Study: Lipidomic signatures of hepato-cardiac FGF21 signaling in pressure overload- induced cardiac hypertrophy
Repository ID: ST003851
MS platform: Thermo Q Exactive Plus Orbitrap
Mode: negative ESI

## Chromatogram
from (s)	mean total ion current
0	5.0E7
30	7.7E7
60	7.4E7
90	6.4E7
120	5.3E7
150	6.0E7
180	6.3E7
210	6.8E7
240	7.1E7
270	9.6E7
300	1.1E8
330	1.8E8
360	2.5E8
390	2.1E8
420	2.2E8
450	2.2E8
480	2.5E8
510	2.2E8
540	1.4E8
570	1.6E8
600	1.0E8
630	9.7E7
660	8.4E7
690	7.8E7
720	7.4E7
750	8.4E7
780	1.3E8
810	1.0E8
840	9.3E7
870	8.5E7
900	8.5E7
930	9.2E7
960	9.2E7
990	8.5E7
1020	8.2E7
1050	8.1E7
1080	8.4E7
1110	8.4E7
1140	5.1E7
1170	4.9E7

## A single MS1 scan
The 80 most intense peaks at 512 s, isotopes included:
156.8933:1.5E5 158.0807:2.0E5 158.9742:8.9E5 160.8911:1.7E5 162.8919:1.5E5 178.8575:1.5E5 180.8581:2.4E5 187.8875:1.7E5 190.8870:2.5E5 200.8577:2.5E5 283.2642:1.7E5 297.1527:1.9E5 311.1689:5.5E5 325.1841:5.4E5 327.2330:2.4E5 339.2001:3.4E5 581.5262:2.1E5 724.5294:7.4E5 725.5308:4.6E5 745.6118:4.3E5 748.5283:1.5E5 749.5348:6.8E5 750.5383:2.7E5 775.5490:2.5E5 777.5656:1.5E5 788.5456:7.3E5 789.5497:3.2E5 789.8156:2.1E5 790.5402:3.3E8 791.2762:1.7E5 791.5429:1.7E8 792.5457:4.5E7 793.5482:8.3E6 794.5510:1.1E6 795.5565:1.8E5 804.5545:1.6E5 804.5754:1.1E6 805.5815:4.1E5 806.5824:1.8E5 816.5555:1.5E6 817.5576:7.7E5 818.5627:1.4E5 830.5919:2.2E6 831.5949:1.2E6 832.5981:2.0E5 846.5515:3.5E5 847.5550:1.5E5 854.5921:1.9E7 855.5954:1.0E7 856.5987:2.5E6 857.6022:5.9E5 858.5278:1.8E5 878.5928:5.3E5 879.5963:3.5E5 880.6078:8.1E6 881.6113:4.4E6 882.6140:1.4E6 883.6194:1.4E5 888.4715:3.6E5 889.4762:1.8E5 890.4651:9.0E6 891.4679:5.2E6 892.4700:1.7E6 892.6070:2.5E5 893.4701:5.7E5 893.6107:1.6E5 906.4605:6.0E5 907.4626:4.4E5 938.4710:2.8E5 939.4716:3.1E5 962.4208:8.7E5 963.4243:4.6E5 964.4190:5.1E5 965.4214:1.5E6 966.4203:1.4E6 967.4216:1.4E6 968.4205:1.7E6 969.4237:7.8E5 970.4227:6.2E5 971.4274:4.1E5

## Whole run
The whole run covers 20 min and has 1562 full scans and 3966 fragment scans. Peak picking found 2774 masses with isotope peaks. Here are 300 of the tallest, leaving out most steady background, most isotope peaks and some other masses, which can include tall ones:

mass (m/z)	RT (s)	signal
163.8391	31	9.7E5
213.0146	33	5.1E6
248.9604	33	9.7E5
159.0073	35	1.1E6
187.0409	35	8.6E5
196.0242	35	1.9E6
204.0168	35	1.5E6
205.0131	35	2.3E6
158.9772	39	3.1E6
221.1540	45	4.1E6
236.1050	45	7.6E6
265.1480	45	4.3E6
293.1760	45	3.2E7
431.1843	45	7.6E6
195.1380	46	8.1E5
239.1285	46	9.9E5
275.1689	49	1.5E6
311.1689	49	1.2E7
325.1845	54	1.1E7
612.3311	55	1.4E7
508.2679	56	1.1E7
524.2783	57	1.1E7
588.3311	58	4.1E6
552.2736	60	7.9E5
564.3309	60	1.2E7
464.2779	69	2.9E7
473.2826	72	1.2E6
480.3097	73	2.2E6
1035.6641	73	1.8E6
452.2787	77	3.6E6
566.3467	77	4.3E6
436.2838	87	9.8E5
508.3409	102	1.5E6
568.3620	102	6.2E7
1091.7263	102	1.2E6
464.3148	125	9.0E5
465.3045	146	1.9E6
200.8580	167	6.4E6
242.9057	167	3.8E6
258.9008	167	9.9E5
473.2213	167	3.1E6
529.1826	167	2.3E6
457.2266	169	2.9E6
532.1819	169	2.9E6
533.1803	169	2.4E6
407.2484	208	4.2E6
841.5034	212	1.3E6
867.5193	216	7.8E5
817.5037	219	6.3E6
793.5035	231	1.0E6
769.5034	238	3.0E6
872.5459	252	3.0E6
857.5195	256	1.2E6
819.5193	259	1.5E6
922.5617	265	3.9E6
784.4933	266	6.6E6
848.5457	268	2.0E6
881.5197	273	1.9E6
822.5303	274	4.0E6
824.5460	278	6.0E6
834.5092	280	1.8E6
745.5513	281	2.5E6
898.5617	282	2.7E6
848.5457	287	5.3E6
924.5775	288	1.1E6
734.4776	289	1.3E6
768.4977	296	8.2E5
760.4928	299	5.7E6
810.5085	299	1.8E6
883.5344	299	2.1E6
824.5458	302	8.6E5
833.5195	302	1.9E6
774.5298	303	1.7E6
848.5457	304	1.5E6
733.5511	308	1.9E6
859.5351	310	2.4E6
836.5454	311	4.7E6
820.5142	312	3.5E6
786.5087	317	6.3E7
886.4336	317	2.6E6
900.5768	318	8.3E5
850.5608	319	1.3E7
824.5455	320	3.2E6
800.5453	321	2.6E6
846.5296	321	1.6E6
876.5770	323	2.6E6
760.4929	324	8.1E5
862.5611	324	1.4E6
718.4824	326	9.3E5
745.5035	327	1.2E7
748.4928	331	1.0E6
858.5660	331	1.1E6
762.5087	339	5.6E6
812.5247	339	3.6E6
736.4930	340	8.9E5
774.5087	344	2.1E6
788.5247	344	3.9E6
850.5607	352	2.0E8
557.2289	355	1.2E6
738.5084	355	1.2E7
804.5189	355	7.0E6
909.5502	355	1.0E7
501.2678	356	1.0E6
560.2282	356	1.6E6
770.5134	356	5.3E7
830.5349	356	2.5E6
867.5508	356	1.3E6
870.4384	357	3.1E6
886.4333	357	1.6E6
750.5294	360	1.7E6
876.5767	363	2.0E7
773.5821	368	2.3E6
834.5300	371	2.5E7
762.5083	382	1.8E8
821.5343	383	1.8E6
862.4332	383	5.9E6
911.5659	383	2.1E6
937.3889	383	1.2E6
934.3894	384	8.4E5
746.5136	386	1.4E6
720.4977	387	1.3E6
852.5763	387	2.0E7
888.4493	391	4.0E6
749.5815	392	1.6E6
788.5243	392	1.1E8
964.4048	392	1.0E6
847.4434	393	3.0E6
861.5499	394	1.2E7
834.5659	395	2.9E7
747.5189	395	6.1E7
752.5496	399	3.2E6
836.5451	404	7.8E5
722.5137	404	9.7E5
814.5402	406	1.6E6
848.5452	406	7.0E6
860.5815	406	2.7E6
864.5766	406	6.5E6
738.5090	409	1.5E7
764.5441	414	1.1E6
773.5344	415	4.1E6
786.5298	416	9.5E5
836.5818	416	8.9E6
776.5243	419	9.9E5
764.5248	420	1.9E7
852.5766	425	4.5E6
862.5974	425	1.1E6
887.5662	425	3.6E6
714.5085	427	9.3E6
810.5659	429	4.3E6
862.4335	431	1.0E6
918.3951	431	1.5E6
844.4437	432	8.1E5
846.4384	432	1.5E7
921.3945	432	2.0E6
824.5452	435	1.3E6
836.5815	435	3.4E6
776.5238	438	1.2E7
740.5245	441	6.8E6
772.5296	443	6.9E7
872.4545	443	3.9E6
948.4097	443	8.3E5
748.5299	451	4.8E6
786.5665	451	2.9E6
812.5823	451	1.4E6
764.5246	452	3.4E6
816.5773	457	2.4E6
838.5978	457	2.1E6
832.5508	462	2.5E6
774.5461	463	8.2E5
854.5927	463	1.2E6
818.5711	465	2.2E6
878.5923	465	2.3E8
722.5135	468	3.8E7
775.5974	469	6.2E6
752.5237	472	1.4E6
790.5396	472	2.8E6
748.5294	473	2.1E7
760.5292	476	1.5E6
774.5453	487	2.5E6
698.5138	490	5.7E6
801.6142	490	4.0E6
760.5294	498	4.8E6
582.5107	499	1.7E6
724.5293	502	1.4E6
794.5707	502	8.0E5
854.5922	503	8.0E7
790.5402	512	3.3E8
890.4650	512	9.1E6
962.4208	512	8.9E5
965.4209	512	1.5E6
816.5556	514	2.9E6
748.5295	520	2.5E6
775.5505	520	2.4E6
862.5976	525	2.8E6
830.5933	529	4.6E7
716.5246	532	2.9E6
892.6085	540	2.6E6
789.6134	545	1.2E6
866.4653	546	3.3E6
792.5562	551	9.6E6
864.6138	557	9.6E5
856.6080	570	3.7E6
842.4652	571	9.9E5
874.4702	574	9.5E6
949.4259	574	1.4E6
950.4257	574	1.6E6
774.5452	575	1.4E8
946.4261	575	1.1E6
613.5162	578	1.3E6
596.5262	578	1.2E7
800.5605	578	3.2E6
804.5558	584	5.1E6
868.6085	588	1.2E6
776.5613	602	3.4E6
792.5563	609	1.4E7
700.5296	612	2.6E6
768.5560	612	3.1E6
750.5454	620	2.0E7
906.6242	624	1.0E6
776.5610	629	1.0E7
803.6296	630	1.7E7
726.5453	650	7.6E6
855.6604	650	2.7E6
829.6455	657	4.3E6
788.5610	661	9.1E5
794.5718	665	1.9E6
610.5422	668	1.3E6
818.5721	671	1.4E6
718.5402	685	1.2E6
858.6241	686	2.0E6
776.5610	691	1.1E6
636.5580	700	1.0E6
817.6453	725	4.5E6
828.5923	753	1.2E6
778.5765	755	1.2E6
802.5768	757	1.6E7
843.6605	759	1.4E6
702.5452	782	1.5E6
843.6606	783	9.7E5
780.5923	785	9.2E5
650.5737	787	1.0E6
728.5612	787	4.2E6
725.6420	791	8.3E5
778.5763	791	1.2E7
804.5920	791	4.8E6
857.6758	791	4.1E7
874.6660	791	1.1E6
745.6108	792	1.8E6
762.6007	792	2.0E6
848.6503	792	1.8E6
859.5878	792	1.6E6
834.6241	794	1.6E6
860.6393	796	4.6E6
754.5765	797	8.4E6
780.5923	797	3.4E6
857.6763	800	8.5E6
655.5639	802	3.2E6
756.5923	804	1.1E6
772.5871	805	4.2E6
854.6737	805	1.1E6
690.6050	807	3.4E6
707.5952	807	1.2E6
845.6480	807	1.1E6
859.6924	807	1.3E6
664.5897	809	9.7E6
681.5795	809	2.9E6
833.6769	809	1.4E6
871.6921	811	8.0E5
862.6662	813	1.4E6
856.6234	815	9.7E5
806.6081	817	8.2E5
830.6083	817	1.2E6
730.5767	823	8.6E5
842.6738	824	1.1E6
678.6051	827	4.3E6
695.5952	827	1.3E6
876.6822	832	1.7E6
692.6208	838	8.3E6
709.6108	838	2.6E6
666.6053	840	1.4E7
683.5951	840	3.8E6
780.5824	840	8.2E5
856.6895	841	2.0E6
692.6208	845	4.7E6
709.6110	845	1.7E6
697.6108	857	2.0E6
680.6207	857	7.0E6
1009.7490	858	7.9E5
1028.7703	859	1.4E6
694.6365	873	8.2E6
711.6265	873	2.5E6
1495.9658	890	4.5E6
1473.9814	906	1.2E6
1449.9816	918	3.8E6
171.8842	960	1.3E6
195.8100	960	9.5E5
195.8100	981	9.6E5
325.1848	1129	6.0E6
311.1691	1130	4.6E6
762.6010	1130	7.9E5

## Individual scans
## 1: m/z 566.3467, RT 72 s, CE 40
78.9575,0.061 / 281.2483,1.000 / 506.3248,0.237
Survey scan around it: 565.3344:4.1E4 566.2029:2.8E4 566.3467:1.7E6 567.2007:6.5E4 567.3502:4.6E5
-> lysophosphatidylcholine; LPC 18:1; C26H52NO7P; [M+HCOO]-.
Annotated peaks: m/z 281.2483 C18H33O2-; m/z 506.3248 C25H49NO7P-

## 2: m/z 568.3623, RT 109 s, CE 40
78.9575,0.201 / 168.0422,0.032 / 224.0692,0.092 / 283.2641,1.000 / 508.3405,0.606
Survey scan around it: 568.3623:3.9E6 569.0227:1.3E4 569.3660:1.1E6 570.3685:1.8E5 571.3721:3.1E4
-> LPC 18:0, C26H54NO7P, [M+HCOO]-; lysophosphatidylcholine by its class-specific fragments.
Annotated peaks: m/z 224.0692 C7H15NO5P-; m/z 283.2641 C18H35O2-; m/z 508.3405 C25H51NO7P-

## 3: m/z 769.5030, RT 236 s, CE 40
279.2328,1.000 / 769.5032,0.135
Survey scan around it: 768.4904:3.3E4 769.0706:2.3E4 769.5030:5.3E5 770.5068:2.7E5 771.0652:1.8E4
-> phosphatidylglycerol (or its isomer BMP); PG 18:2_18:2; C42H75O10P; [M-H]-.
Annotated peaks: m/z 279.2328 C18H31O2-; m/z 769.5032 C42H74O10P- precursor

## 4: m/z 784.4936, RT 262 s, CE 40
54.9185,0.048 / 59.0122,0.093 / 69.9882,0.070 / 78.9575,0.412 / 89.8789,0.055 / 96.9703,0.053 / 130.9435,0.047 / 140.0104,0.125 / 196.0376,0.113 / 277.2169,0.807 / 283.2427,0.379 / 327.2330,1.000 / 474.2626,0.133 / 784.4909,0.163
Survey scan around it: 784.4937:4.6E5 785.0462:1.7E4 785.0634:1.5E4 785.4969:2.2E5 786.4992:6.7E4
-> Fragments are those of a phosphatidylethanolamine. Mass fits PE 18:3_22:6, C45H72NO8P, as [M-H]-.
Annotated peaks: m/z 96.9703 H2O4P-; m/z 140.0104 C6H4O4-•; m/z 196.0376 C5H11NO5P-; m/z 277.2169 C18H29O2-; m/z 283.2427 C21H31-; m/z 327.2330 C22H31O2-; m/z 474.2626 C23H41NO7P-; m/z 784.4909 C45H71NO8P- precursor

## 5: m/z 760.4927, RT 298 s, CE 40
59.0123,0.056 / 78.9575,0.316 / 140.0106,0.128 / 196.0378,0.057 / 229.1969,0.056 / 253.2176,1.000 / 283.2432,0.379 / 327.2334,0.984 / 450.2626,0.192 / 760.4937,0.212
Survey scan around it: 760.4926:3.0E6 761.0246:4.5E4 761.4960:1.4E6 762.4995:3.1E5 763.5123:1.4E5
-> Fragments are those of a phosphatidylethanolamine. Mass fits PE 16:1_22:6, C43H72NO8P, as [M-H]-.
Annotated peaks: m/z 140.0106 C6H4O4-•; m/z 196.0378 C5H11NO5P-; m/z 229.1969 C17H25-; m/z 253.2176 C16H29O2-; m/z 283.2432 C21H31-; m/z 327.2334 C22H31O2-; m/z 450.2626 C21H41NO7P-; m/z 760.4937 C43H71NO8P- precursor

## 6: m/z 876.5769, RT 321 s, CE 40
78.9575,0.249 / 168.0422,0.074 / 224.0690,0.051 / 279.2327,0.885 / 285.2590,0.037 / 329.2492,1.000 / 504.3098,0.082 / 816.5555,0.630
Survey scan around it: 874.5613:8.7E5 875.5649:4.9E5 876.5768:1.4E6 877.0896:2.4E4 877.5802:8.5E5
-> Lipid: PC 18:2_22:5 (C48H82NO8P, [M+HCOO]-). Chain lengths come from the fragments; sn-positions and double-bond positions are open.
Annotated peaks: m/z 168.0422 C4H11NO4P-; m/z 224.0690 C7H15NO5P-; m/z 279.2327 C18H31O2-; m/z 329.2492 C22H33O2-; m/z 504.3098 C25H47NO7P-; m/z 816.5555 C47H79NO8P-

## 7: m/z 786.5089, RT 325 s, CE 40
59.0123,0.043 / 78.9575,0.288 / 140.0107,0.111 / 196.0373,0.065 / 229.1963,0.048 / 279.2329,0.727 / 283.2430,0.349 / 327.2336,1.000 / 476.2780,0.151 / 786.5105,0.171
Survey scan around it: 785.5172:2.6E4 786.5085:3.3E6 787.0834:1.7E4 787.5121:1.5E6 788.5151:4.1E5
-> PE 18:2_22:6, C45H74NO8P, [M-H]-; phosphatidylethanolamine by its class-specific fragments.
Annotated peaks: m/z 140.0107 C2H7NO4P-; m/z 196.0373 C5H11NO5P-; m/z 229.1963 C17H25-; m/z 279.2329 C18H31O2-; m/z 283.2430 C21H31-; m/z 327.2336 C22H31O2-; m/z 476.2780 C23H43NO7P-; m/z 786.5105 C45H73NO8P- precursor

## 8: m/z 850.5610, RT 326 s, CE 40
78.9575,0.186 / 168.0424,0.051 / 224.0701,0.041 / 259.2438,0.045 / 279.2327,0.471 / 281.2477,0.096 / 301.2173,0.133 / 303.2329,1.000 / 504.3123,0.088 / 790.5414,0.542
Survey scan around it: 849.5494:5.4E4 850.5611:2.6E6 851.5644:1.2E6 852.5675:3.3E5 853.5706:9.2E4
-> PC 18:2_20:4, C46H80NO8P, [M+HCOO]-; phosphatidylcholine by its class-specific fragments.
Annotated peaks: m/z 168.0424 C4H11NO4P-; m/z 259.2438 C19H31-; m/z 279.2327 C18H31O2-; m/z 281.2477 C18H33O2-; m/z 301.2173 C20H29O2-; m/z 303.2329 C20H31O2-

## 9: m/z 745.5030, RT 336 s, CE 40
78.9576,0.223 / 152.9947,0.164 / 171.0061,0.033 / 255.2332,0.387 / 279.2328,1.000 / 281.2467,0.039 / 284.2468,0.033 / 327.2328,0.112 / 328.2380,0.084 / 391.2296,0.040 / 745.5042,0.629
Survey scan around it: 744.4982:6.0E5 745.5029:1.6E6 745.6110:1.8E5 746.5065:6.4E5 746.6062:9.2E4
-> Level 3: PG 16:0_18:2 | C40H75O10P | [M-H]-.
Annotated peaks: m/z 255.2332 C16H31O2-; m/z 279.2328 C18H31O2-; m/z 327.2328 C22H31O2-; m/z 745.5042 C40H74O10P- precursor

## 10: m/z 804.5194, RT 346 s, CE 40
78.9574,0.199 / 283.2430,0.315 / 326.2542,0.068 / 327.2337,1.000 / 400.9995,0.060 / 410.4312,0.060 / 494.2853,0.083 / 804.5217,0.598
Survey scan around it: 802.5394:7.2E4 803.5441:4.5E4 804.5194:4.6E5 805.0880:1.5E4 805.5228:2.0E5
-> [M-H]- of C45H76NO9P; a weak lead is CCC=CCC=CCC=CCC=CCC=CCC=CCCC(=O)OC(COC(=O)CCCCCCCCCCCCCCC)COP(=O)(O)OCC(N)C(C)=O or something close to it.
Annotated peaks: m/z 283.2430 C21H31-; m/z 804.5217 C45H75NO9P- precursor
Candidates for C45H76NO9P [M-H]-, with the chance of each: 0.14 CCC=CCC=CCC=CCC=CCC=CCC=CCCC(=O)OC(COC(=O)CCCCCCCCCCCCCCC)COP(=O)(O)OCC(N)C(C)=O; 0.10 CCC=CCC=CCC=CCC=CCC=CCC=CCCC(=O)OCC(COP(=O)(O)OCCNC(=O)CCCCCCCCCCCCCCC)OC(C)=O; 0.76 none of these

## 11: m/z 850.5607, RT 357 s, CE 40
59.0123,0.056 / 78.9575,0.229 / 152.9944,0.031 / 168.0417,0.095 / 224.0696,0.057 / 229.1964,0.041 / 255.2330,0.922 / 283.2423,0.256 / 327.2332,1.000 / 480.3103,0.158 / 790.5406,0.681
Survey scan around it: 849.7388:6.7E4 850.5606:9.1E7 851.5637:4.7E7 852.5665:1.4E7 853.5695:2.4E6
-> The fragments point to phosphatidylcholine: PC 16:0_22:6, C46H80NO8P, [M+HCOO]-.
Annotated peaks: m/z 224.0696 C7H15NO5P-; m/z 229.1964 C17H25-; m/z 255.2330 C16H31O2-; m/z 283.2423 C21H31-; m/z 327.2332 C22H31O2-; m/z 790.5406 C45H77NO8P-

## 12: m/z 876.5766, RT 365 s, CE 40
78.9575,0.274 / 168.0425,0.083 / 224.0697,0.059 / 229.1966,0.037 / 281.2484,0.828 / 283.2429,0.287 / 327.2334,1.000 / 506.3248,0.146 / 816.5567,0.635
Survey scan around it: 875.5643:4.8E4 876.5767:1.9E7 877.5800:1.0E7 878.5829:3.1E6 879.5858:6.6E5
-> phosphatidylcholine; PC 18:1_22:6; C48H82NO8P; [M+HCOO]-.
Annotated peaks: m/z 168.0425 C4H11NO4P-; m/z 224.0697 C7H15NO5P-; m/z 281.2484 C18H33O2-; m/z 283.2429 C21H31-; m/z 327.2334 C22H31O2-; m/z 506.3248 C25H49NO7P-

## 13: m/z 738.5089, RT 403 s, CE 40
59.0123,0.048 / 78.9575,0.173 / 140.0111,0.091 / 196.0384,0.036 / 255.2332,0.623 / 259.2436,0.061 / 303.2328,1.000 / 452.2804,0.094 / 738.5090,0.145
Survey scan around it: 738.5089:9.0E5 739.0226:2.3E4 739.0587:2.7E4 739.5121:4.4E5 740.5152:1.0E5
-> Lipid: PE 16:0_20:4 (C41H74NO8P, [M-H]-).
Annotated peaks: m/z 140.0111 C2H7NO4P-; m/z 255.2332 C16H31O2-; m/z 259.2436 C19H31-; m/z 303.2328 C20H31O2-; m/z 738.5090 C41H73NO8P- precursor

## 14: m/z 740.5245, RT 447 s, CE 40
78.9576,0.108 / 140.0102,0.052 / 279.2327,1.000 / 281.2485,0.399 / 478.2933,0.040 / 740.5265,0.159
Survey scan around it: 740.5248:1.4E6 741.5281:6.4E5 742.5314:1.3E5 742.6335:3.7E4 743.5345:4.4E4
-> Level 3: PE 18:1_18:2 | C41H76NO8P | [M-H]-.
Annotated peaks: m/z 279.2327 C18H31O2-; m/z 281.2485 C18H33O2-; m/z 740.5265 C41H75NO8P- precursor

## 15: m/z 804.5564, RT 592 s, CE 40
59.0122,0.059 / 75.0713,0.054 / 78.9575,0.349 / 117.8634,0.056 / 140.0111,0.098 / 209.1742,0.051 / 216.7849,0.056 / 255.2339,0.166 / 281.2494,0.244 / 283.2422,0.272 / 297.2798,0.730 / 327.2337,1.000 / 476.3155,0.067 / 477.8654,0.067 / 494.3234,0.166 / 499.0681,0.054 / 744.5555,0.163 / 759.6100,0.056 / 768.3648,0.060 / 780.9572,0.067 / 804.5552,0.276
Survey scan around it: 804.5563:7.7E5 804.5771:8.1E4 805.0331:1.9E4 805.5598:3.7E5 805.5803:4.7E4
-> Lipid: PE 19:0_22:6 (C46H80NO8P, [M-H]-).
Annotated peaks: m/z 140.0111 C2H7NO4P-; m/z 283.2422 C21H31-; m/z 297.2798 C19H37O2-; m/z 476.3155 C24H47NO6P-; m/z 494.3234 C24H49NO7P-; m/z 804.5552 C46H79NO8P- precursor

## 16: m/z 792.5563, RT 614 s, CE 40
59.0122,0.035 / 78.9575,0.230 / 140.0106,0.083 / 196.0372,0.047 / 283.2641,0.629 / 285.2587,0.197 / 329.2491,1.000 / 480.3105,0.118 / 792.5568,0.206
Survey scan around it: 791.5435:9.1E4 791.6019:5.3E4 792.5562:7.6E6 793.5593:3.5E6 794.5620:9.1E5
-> PE 18:0_22:5, C45H80NO8P, [M-H]-; phosphatidylethanolamine by its class-specific fragments. Double-bond positions are not determined.
Annotated peaks: m/z 196.0372 C5H11NO5P-; m/z 283.2641 C18H35O2-; m/z 285.2587 C21H33-; m/z 329.2491 C22H33O2-; m/z 480.3105 C23H47NO7P-; m/z 792.5568 C45H79NO8P- precursor

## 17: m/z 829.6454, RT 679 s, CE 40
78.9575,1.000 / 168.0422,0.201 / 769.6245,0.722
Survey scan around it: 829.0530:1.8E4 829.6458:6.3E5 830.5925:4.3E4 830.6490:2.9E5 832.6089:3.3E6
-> Level 3: SM 40:2;O2 | C45H89N2O6P | [M+HCOO]-.
Annotated peaks: m/z 168.0422 C4H11NO4P-

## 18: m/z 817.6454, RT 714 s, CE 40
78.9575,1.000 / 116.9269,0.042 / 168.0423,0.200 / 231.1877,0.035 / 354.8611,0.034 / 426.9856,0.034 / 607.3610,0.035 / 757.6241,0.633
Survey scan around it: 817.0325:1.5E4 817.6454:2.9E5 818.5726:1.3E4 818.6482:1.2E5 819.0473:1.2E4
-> Lipid: SM 39:1;O2 (C44H89N2O6P, [M+HCOO]-).
Annotated peaks: m/z 168.0423 C4H11NO4P-; m/z 757.6241 C43H86N2O6P-

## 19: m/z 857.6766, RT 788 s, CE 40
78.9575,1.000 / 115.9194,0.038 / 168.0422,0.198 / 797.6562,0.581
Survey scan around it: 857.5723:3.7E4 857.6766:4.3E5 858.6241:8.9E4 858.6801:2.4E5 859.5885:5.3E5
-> Lipid: SM 42:2;O2 (C47H93N2O6P, [M+HCOO]-).
Annotated peaks: m/z 168.0422 C4H11NO4P-

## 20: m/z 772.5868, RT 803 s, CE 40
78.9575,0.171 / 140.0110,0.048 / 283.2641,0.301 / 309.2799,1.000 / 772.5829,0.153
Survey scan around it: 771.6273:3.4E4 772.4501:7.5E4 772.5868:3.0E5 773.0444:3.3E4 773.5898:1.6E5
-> The fragments point to phosphatidylethanolamine: PE 18:0_20:1, C43H84NO8P, [M-H]-.
Annotated peaks: m/z 140.0110 C2H7NO4P-; m/z 283.2641 C18H35O2-; m/z 309.2799 C20H37O2-; m/z 772.5829 C43H83NO8P- precursor

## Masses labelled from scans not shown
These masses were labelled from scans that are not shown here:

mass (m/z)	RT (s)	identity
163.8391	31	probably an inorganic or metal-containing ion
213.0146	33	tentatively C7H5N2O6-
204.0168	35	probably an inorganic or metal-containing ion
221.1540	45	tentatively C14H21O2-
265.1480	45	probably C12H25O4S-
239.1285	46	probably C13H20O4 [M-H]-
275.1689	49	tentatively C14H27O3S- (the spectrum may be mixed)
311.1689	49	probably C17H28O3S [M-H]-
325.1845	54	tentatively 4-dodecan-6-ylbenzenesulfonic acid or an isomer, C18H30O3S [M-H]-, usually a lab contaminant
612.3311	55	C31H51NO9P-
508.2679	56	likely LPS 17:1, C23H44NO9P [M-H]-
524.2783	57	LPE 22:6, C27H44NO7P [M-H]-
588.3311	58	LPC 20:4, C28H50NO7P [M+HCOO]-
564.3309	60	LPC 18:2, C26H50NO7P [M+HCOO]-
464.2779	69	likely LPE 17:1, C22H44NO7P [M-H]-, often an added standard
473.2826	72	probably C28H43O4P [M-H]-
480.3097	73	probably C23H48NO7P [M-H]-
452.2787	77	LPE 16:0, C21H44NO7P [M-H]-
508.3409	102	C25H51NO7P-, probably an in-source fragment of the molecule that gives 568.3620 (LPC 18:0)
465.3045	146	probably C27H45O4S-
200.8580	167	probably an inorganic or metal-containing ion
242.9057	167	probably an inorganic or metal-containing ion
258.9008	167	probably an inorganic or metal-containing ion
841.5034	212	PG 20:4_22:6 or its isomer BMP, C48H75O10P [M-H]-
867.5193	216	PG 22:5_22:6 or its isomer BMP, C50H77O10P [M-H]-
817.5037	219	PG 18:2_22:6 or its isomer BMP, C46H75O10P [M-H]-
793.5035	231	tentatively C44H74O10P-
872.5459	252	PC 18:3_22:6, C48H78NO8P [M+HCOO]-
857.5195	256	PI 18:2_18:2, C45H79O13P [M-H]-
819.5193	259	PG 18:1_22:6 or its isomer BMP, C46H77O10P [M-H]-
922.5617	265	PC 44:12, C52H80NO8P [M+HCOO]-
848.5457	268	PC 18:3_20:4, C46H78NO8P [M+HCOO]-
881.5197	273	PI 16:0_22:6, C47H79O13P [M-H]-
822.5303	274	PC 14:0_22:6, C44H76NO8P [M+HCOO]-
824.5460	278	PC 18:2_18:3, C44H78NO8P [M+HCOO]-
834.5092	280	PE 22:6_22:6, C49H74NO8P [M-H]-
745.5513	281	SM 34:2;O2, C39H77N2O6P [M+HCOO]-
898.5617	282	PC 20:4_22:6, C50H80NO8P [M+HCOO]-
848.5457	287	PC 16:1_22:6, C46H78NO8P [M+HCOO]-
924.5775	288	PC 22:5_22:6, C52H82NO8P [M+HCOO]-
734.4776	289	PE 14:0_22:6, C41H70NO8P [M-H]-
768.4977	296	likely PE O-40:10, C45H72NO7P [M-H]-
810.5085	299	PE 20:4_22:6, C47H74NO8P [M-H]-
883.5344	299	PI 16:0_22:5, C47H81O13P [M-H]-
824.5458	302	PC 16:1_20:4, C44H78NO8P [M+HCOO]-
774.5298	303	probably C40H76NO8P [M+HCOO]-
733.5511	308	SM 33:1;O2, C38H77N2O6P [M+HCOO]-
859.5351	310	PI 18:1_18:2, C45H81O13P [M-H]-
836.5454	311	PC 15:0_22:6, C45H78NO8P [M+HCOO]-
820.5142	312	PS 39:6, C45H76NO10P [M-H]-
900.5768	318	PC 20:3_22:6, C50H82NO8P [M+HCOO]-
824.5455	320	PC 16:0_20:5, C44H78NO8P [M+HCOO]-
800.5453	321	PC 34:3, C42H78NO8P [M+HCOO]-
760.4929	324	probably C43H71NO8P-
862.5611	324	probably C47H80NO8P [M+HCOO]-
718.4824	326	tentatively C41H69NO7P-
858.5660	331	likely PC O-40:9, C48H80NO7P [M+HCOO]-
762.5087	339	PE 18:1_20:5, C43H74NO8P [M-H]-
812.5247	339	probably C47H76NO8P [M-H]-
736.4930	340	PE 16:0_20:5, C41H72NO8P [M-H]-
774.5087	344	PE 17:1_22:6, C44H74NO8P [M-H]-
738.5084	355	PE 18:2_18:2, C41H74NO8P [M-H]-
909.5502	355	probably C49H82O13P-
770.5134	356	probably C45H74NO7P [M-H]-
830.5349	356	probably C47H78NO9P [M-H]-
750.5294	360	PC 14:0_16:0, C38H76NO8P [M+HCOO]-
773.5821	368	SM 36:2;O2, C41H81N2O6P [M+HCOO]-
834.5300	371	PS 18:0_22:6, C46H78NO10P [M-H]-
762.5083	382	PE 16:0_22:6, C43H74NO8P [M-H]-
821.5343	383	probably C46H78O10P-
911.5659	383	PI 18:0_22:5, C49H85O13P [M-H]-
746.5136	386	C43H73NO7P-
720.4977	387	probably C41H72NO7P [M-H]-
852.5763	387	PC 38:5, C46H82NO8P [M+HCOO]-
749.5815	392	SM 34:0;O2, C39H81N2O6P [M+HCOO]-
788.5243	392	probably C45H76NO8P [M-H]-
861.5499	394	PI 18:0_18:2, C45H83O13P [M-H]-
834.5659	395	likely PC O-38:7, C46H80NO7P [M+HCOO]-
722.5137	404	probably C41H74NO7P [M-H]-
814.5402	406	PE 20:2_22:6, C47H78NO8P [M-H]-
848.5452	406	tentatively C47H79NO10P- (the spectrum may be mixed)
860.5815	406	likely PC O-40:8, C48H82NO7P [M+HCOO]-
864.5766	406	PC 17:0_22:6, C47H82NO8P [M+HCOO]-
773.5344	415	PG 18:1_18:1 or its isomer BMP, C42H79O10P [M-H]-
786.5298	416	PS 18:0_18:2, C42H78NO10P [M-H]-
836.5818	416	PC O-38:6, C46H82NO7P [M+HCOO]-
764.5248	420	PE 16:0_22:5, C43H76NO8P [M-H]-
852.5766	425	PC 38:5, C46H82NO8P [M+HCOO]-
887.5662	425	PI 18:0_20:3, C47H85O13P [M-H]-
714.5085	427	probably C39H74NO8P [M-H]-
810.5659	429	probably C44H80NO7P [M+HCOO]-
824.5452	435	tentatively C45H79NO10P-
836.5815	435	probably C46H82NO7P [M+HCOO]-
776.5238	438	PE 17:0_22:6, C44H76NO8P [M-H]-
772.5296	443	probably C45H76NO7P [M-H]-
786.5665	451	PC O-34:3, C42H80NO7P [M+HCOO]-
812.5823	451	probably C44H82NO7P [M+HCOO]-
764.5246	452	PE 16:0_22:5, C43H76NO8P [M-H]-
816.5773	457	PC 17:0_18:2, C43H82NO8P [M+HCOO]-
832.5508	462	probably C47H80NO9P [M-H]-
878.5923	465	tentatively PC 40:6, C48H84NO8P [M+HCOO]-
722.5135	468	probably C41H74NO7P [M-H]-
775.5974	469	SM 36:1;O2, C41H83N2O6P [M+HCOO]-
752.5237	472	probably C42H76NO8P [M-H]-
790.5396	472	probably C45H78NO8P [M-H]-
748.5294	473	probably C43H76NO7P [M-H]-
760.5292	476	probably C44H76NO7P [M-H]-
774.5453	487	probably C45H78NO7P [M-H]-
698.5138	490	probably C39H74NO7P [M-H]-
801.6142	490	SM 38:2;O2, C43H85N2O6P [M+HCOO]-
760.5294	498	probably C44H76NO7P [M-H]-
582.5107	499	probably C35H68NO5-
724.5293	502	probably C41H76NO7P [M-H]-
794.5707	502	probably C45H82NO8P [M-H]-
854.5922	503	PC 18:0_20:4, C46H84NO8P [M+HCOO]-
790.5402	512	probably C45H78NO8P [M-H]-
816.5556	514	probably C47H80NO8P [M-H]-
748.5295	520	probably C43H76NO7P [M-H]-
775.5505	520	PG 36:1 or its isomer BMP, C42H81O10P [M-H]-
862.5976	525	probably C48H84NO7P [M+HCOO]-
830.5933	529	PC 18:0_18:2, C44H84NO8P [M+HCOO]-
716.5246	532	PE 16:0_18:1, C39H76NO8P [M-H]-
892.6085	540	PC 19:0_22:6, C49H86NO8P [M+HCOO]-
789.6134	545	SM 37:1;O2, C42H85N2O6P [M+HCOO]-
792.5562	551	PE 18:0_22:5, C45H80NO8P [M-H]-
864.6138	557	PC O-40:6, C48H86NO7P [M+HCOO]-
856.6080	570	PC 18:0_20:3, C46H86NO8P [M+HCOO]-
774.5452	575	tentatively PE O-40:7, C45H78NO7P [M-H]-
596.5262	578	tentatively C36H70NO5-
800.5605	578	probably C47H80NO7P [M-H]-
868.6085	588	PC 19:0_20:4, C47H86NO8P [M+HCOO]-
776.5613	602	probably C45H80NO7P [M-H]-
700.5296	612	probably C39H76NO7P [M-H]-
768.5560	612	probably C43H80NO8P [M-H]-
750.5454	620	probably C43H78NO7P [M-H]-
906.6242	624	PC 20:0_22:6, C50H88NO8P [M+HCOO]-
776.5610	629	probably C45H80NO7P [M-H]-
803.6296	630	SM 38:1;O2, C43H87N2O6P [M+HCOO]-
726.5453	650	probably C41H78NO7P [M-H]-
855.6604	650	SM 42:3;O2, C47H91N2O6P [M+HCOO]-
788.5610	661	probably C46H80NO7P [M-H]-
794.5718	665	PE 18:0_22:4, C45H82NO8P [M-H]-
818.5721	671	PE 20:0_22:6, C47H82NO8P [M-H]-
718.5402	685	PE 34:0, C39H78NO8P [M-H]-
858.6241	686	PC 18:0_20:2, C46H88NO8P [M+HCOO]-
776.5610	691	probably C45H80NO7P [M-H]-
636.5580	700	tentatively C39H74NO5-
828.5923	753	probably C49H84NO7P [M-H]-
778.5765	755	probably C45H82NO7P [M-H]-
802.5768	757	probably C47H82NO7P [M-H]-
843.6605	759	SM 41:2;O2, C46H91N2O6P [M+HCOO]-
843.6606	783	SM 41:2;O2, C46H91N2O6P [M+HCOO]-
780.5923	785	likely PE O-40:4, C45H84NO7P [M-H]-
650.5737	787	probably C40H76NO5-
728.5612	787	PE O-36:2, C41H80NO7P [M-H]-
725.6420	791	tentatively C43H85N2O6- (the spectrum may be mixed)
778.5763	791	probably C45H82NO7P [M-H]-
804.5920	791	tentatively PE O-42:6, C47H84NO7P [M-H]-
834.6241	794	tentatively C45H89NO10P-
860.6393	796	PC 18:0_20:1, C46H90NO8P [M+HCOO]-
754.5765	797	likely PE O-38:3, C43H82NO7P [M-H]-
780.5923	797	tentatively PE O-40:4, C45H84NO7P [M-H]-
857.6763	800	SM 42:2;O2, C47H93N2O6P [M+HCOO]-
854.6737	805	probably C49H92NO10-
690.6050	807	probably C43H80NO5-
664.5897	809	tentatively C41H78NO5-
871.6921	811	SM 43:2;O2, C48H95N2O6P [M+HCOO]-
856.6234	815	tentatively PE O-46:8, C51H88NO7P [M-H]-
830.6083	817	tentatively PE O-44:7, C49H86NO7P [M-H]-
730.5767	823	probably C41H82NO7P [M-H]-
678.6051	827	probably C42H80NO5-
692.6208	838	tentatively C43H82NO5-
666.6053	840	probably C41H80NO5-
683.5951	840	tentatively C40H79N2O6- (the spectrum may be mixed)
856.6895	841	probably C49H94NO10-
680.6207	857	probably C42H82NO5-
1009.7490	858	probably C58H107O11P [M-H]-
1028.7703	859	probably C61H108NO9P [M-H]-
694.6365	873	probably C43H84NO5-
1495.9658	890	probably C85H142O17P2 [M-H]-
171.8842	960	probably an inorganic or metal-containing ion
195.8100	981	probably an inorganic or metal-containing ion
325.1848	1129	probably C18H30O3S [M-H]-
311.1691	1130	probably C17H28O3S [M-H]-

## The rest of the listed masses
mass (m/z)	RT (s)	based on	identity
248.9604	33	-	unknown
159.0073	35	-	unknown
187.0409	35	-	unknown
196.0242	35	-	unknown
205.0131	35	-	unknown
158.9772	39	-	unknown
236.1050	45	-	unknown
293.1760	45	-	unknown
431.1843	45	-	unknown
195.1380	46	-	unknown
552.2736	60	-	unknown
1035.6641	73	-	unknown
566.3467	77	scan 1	LPC 18:1, C26H52NO7P [M+HCOO]-
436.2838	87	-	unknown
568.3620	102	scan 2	LPC 18:0, C26H54NO7P [M+HCOO]-
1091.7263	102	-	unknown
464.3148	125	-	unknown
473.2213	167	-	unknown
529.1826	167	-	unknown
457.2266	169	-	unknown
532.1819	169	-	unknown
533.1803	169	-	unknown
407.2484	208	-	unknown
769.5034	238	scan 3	PG 18:2_18:2 or its isomer BMP, C42H75O10P [M-H]-
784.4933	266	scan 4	PE 18:3_22:6, C45H72NO8P [M-H]-
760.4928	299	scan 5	PE 16:1_22:6, C43H72NO8P [M-H]-
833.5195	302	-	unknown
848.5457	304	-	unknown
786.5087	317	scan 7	PE 18:2_22:6, C45H74NO8P [M-H]-
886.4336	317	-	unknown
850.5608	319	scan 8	PC 18:2_20:4, C46H80NO8P [M+HCOO]-
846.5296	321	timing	probably [M-H+HCOONa]- of the molecule that gives 824.5455 (PC 16:0_20:5)
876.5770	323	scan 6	PC 18:2_22:5, C48H82NO8P [M+HCOO]-
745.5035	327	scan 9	PG 16:0_18:2 or its isomer BMP, C40H75O10P [M-H]-
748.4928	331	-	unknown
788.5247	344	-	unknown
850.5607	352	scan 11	PC 16:0_22:6, C46H80NO8P [M+HCOO]-
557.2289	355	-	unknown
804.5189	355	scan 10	tentatively CCC=CCC=CCC=CCC=CCC=CCC=CCCC(=O)OC(COC(=O)CCCCCCCCCCCCCCC)COP(=O)(O)OCC(N)C(C)=O or an isomer, C45H76NO9P [M-H]-
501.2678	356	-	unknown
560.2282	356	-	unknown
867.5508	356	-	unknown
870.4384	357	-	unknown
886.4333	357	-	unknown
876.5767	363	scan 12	PC 18:1_22:6, C48H82NO8P [M+HCOO]-
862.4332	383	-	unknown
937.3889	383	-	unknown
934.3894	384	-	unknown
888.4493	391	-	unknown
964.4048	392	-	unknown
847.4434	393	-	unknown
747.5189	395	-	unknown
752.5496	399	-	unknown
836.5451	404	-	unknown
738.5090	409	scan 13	PE 16:0_20:4, C41H74NO8P [M-H]-
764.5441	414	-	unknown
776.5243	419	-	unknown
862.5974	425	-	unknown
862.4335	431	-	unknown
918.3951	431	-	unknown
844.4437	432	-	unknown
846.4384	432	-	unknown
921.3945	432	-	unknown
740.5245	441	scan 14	PE 18:1_18:2, C41H76NO8P [M-H]-
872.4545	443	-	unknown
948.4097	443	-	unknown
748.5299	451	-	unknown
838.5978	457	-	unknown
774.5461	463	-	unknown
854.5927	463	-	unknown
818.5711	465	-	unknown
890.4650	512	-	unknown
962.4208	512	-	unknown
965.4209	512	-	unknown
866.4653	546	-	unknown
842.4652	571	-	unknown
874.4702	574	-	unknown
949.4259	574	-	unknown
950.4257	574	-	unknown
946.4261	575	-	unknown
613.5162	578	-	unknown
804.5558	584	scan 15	PE 19:0_22:6, C46H80NO8P [M-H]-
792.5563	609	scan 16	PE 18:0_22:5, C45H80NO8P [M-H]-
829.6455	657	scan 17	SM 40:2;O2, C45H89N2O6P [M+HCOO]-
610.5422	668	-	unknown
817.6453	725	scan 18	SM 39:1;O2, C44H89N2O6P [M+HCOO]-
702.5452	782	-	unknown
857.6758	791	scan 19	SM 42:2;O2, C47H93N2O6P [M+HCOO]-
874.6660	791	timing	probably [M+NO3]- of the molecule that gives 857.6758 (SM 42:2;O2)
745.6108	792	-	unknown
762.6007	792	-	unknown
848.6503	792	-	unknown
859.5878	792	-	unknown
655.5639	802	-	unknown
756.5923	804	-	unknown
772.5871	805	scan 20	PE 18:0_20:1, C43H84NO8P [M-H]-
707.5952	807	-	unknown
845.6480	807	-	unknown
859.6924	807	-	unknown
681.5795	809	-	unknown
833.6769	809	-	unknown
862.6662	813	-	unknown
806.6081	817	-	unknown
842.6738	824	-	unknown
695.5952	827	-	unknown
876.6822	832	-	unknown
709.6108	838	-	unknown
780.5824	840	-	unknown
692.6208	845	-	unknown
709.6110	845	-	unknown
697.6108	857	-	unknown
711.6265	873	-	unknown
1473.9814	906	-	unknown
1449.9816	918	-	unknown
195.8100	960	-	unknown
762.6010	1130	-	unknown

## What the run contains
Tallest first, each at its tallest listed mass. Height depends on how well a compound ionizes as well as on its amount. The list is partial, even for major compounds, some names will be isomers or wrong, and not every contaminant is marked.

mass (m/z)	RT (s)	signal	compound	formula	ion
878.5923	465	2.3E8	tentatively PC 40:6	C48H84NO8P	[M+HCOO]-
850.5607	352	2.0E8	PC 16:0_22:6	C46H80NO8P	[M+HCOO]-
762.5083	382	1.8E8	PE 16:0_22:6	C43H74NO8P	[M-H]-
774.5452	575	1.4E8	tentatively PE O-40:7	C45H78NO7P	[M-H]-
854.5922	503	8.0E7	PC 18:0_20:4	C46H84NO8P	[M+HCOO]-
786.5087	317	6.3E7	PE 18:2_22:6	C45H74NO8P	[M-H]-
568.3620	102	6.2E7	LPC 18:0	C26H54NO7P	[M+HCOO]-
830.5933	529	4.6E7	PC 18:0_18:2	C44H84NO8P	[M+HCOO]-
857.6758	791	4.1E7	SM 42:2;O2	C47H93N2O6P	[M+HCOO]-
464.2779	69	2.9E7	likely LPE 17:1, often an added standard	C22H44NO7P	[M-H]-
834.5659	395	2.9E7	likely PC O-38:7	C46H80NO7P	[M+HCOO]-
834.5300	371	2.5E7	PS 18:0_22:6	C46H78NO10P	[M-H]-
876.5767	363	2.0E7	PC 18:1_22:6	C48H82NO8P	[M+HCOO]-
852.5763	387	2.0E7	PC 38:5	C46H82NO8P	[M+HCOO]-
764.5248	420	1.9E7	PE 16:0_22:5	C43H76NO8P	[M-H]-
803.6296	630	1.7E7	SM 38:1;O2	C43H87N2O6P	[M+HCOO]-
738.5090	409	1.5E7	PE 16:0_20:4	C41H74NO8P	[M-H]-
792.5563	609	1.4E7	PE 18:0_22:5	C45H80NO8P	[M-H]-
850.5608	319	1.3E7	PC 18:2_20:4	C46H80NO8P	[M+HCOO]-
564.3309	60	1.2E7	LPC 18:2	C26H50NO7P	[M+HCOO]-
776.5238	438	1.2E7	PE 17:0_22:6	C44H76NO8P	[M-H]-
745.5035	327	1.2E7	PG 16:0_18:2 or its isomer BMP	C40H75O10P	[M-H]-
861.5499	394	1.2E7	PI 18:0_18:2	C45H83O13P	[M-H]-
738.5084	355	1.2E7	PE 18:2_18:2	C41H74NO8P	[M-H]-
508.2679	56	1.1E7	likely LPS 17:1	C23H44NO9P	[M-H]-
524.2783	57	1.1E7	LPE 22:6	C27H44NO7P	[M-H]-
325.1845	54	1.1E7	tentatively 4-dodecan-6-ylbenzenesulfonic acid or an isomer, usually a lab contaminant	C18H30O3S	[M-H]-
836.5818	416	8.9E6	PC O-38:6	C46H82NO7P	[M+HCOO]-
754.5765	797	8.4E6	likely PE O-38:3	C43H82NO7P	[M-H]-
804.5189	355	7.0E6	tentatively CCC=CCC=CCC=CCC=CCC=CCC=CCCC(=O)OC(COC(=O)CCCCCCCCCCCCCCC)COP(=O)(O)OCC(N)C(C)=O or an isomer	C45H76NO9P	[M-H]-
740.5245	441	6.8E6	PE 18:1_18:2	C41H76NO8P	[M-H]-
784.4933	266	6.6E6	PE 18:3_22:6	C45H72NO8P	[M-H]-
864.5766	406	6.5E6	PC 17:0_22:6	C47H82NO8P	[M+HCOO]-
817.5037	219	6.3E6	PG 18:2_22:6 or its isomer BMP	C46H75O10P	[M-H]-
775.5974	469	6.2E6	SM 36:1;O2	C41H83N2O6P	[M+HCOO]-
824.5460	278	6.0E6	PC 18:2_18:3	C44H78NO8P	[M+HCOO]-
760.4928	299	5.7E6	PE 16:1_22:6	C43H72NO8P	[M-H]-
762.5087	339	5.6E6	PE 18:1_20:5	C43H74NO8P	[M-H]-
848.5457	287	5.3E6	PC 16:1_22:6	C46H78NO8P	[M+HCOO]-
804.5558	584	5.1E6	PE 19:0_22:6	C46H80NO8P	[M-H]-
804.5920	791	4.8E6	tentatively PE O-42:6	C47H84NO7P	[M-H]-
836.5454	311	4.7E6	PC 15:0_22:6	C45H78NO8P	[M+HCOO]-
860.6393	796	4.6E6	PC 18:0_20:1	C46H90NO8P	[M+HCOO]-
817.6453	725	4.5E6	SM 39:1;O2	C44H89N2O6P	[M+HCOO]-
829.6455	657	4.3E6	SM 40:2;O2	C45H89N2O6P	[M+HCOO]-
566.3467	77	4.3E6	LPC 18:1	C26H52NO7P	[M+HCOO]-
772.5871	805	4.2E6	PE 18:0_20:1	C43H84NO8P	[M-H]-
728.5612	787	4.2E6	PE O-36:2	C41H80NO7P	[M-H]-
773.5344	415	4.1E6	PG 18:1_18:1 or its isomer BMP	C42H79O10P	[M-H]-
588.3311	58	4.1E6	LPC 20:4	C28H50NO7P	[M+HCOO]-
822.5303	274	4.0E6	PC 14:0_22:6	C44H76NO8P	[M+HCOO]-
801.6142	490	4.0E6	SM 38:2;O2	C43H85N2O6P	[M+HCOO]-
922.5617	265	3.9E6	PC 44:12	C52H80NO8P	[M+HCOO]-
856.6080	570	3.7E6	PC 18:0_20:3	C46H86NO8P	[M+HCOO]-
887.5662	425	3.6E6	PI 18:0_20:3	C47H85O13P	[M-H]-
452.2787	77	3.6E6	LPE 16:0	C21H44NO7P	[M-H]-
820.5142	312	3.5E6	PS 39:6	C45H76NO10P	[M-H]-
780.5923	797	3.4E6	tentatively PE O-40:4	C45H84NO7P	[M-H]-
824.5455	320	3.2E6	PC 16:0_20:5	C44H78NO8P	[M+HCOO]-
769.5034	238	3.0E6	PG 18:2_18:2 or its isomer BMP	C42H75O10P	[M-H]-
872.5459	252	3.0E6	PC 18:3_22:6	C48H78NO8P	[M+HCOO]-
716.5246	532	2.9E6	PE 16:0_18:1	C39H76NO8P	[M-H]-
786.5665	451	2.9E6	PC O-34:3	C42H80NO7P	[M+HCOO]-
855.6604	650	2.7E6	SM 42:3;O2	C47H91N2O6P	[M+HCOO]-
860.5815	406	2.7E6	likely PC O-40:8	C48H82NO7P	[M+HCOO]-
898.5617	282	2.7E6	PC 20:4_22:6	C50H80NO8P	[M+HCOO]-
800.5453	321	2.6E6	PC 34:3	C42H78NO8P	[M+HCOO]-
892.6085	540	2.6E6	PC 19:0_22:6	C49H86NO8P	[M+HCOO]-
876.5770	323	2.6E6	PC 18:2_22:5	C48H82NO8P	[M+HCOO]-
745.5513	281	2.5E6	SM 34:2;O2	C39H77N2O6P	[M+HCOO]-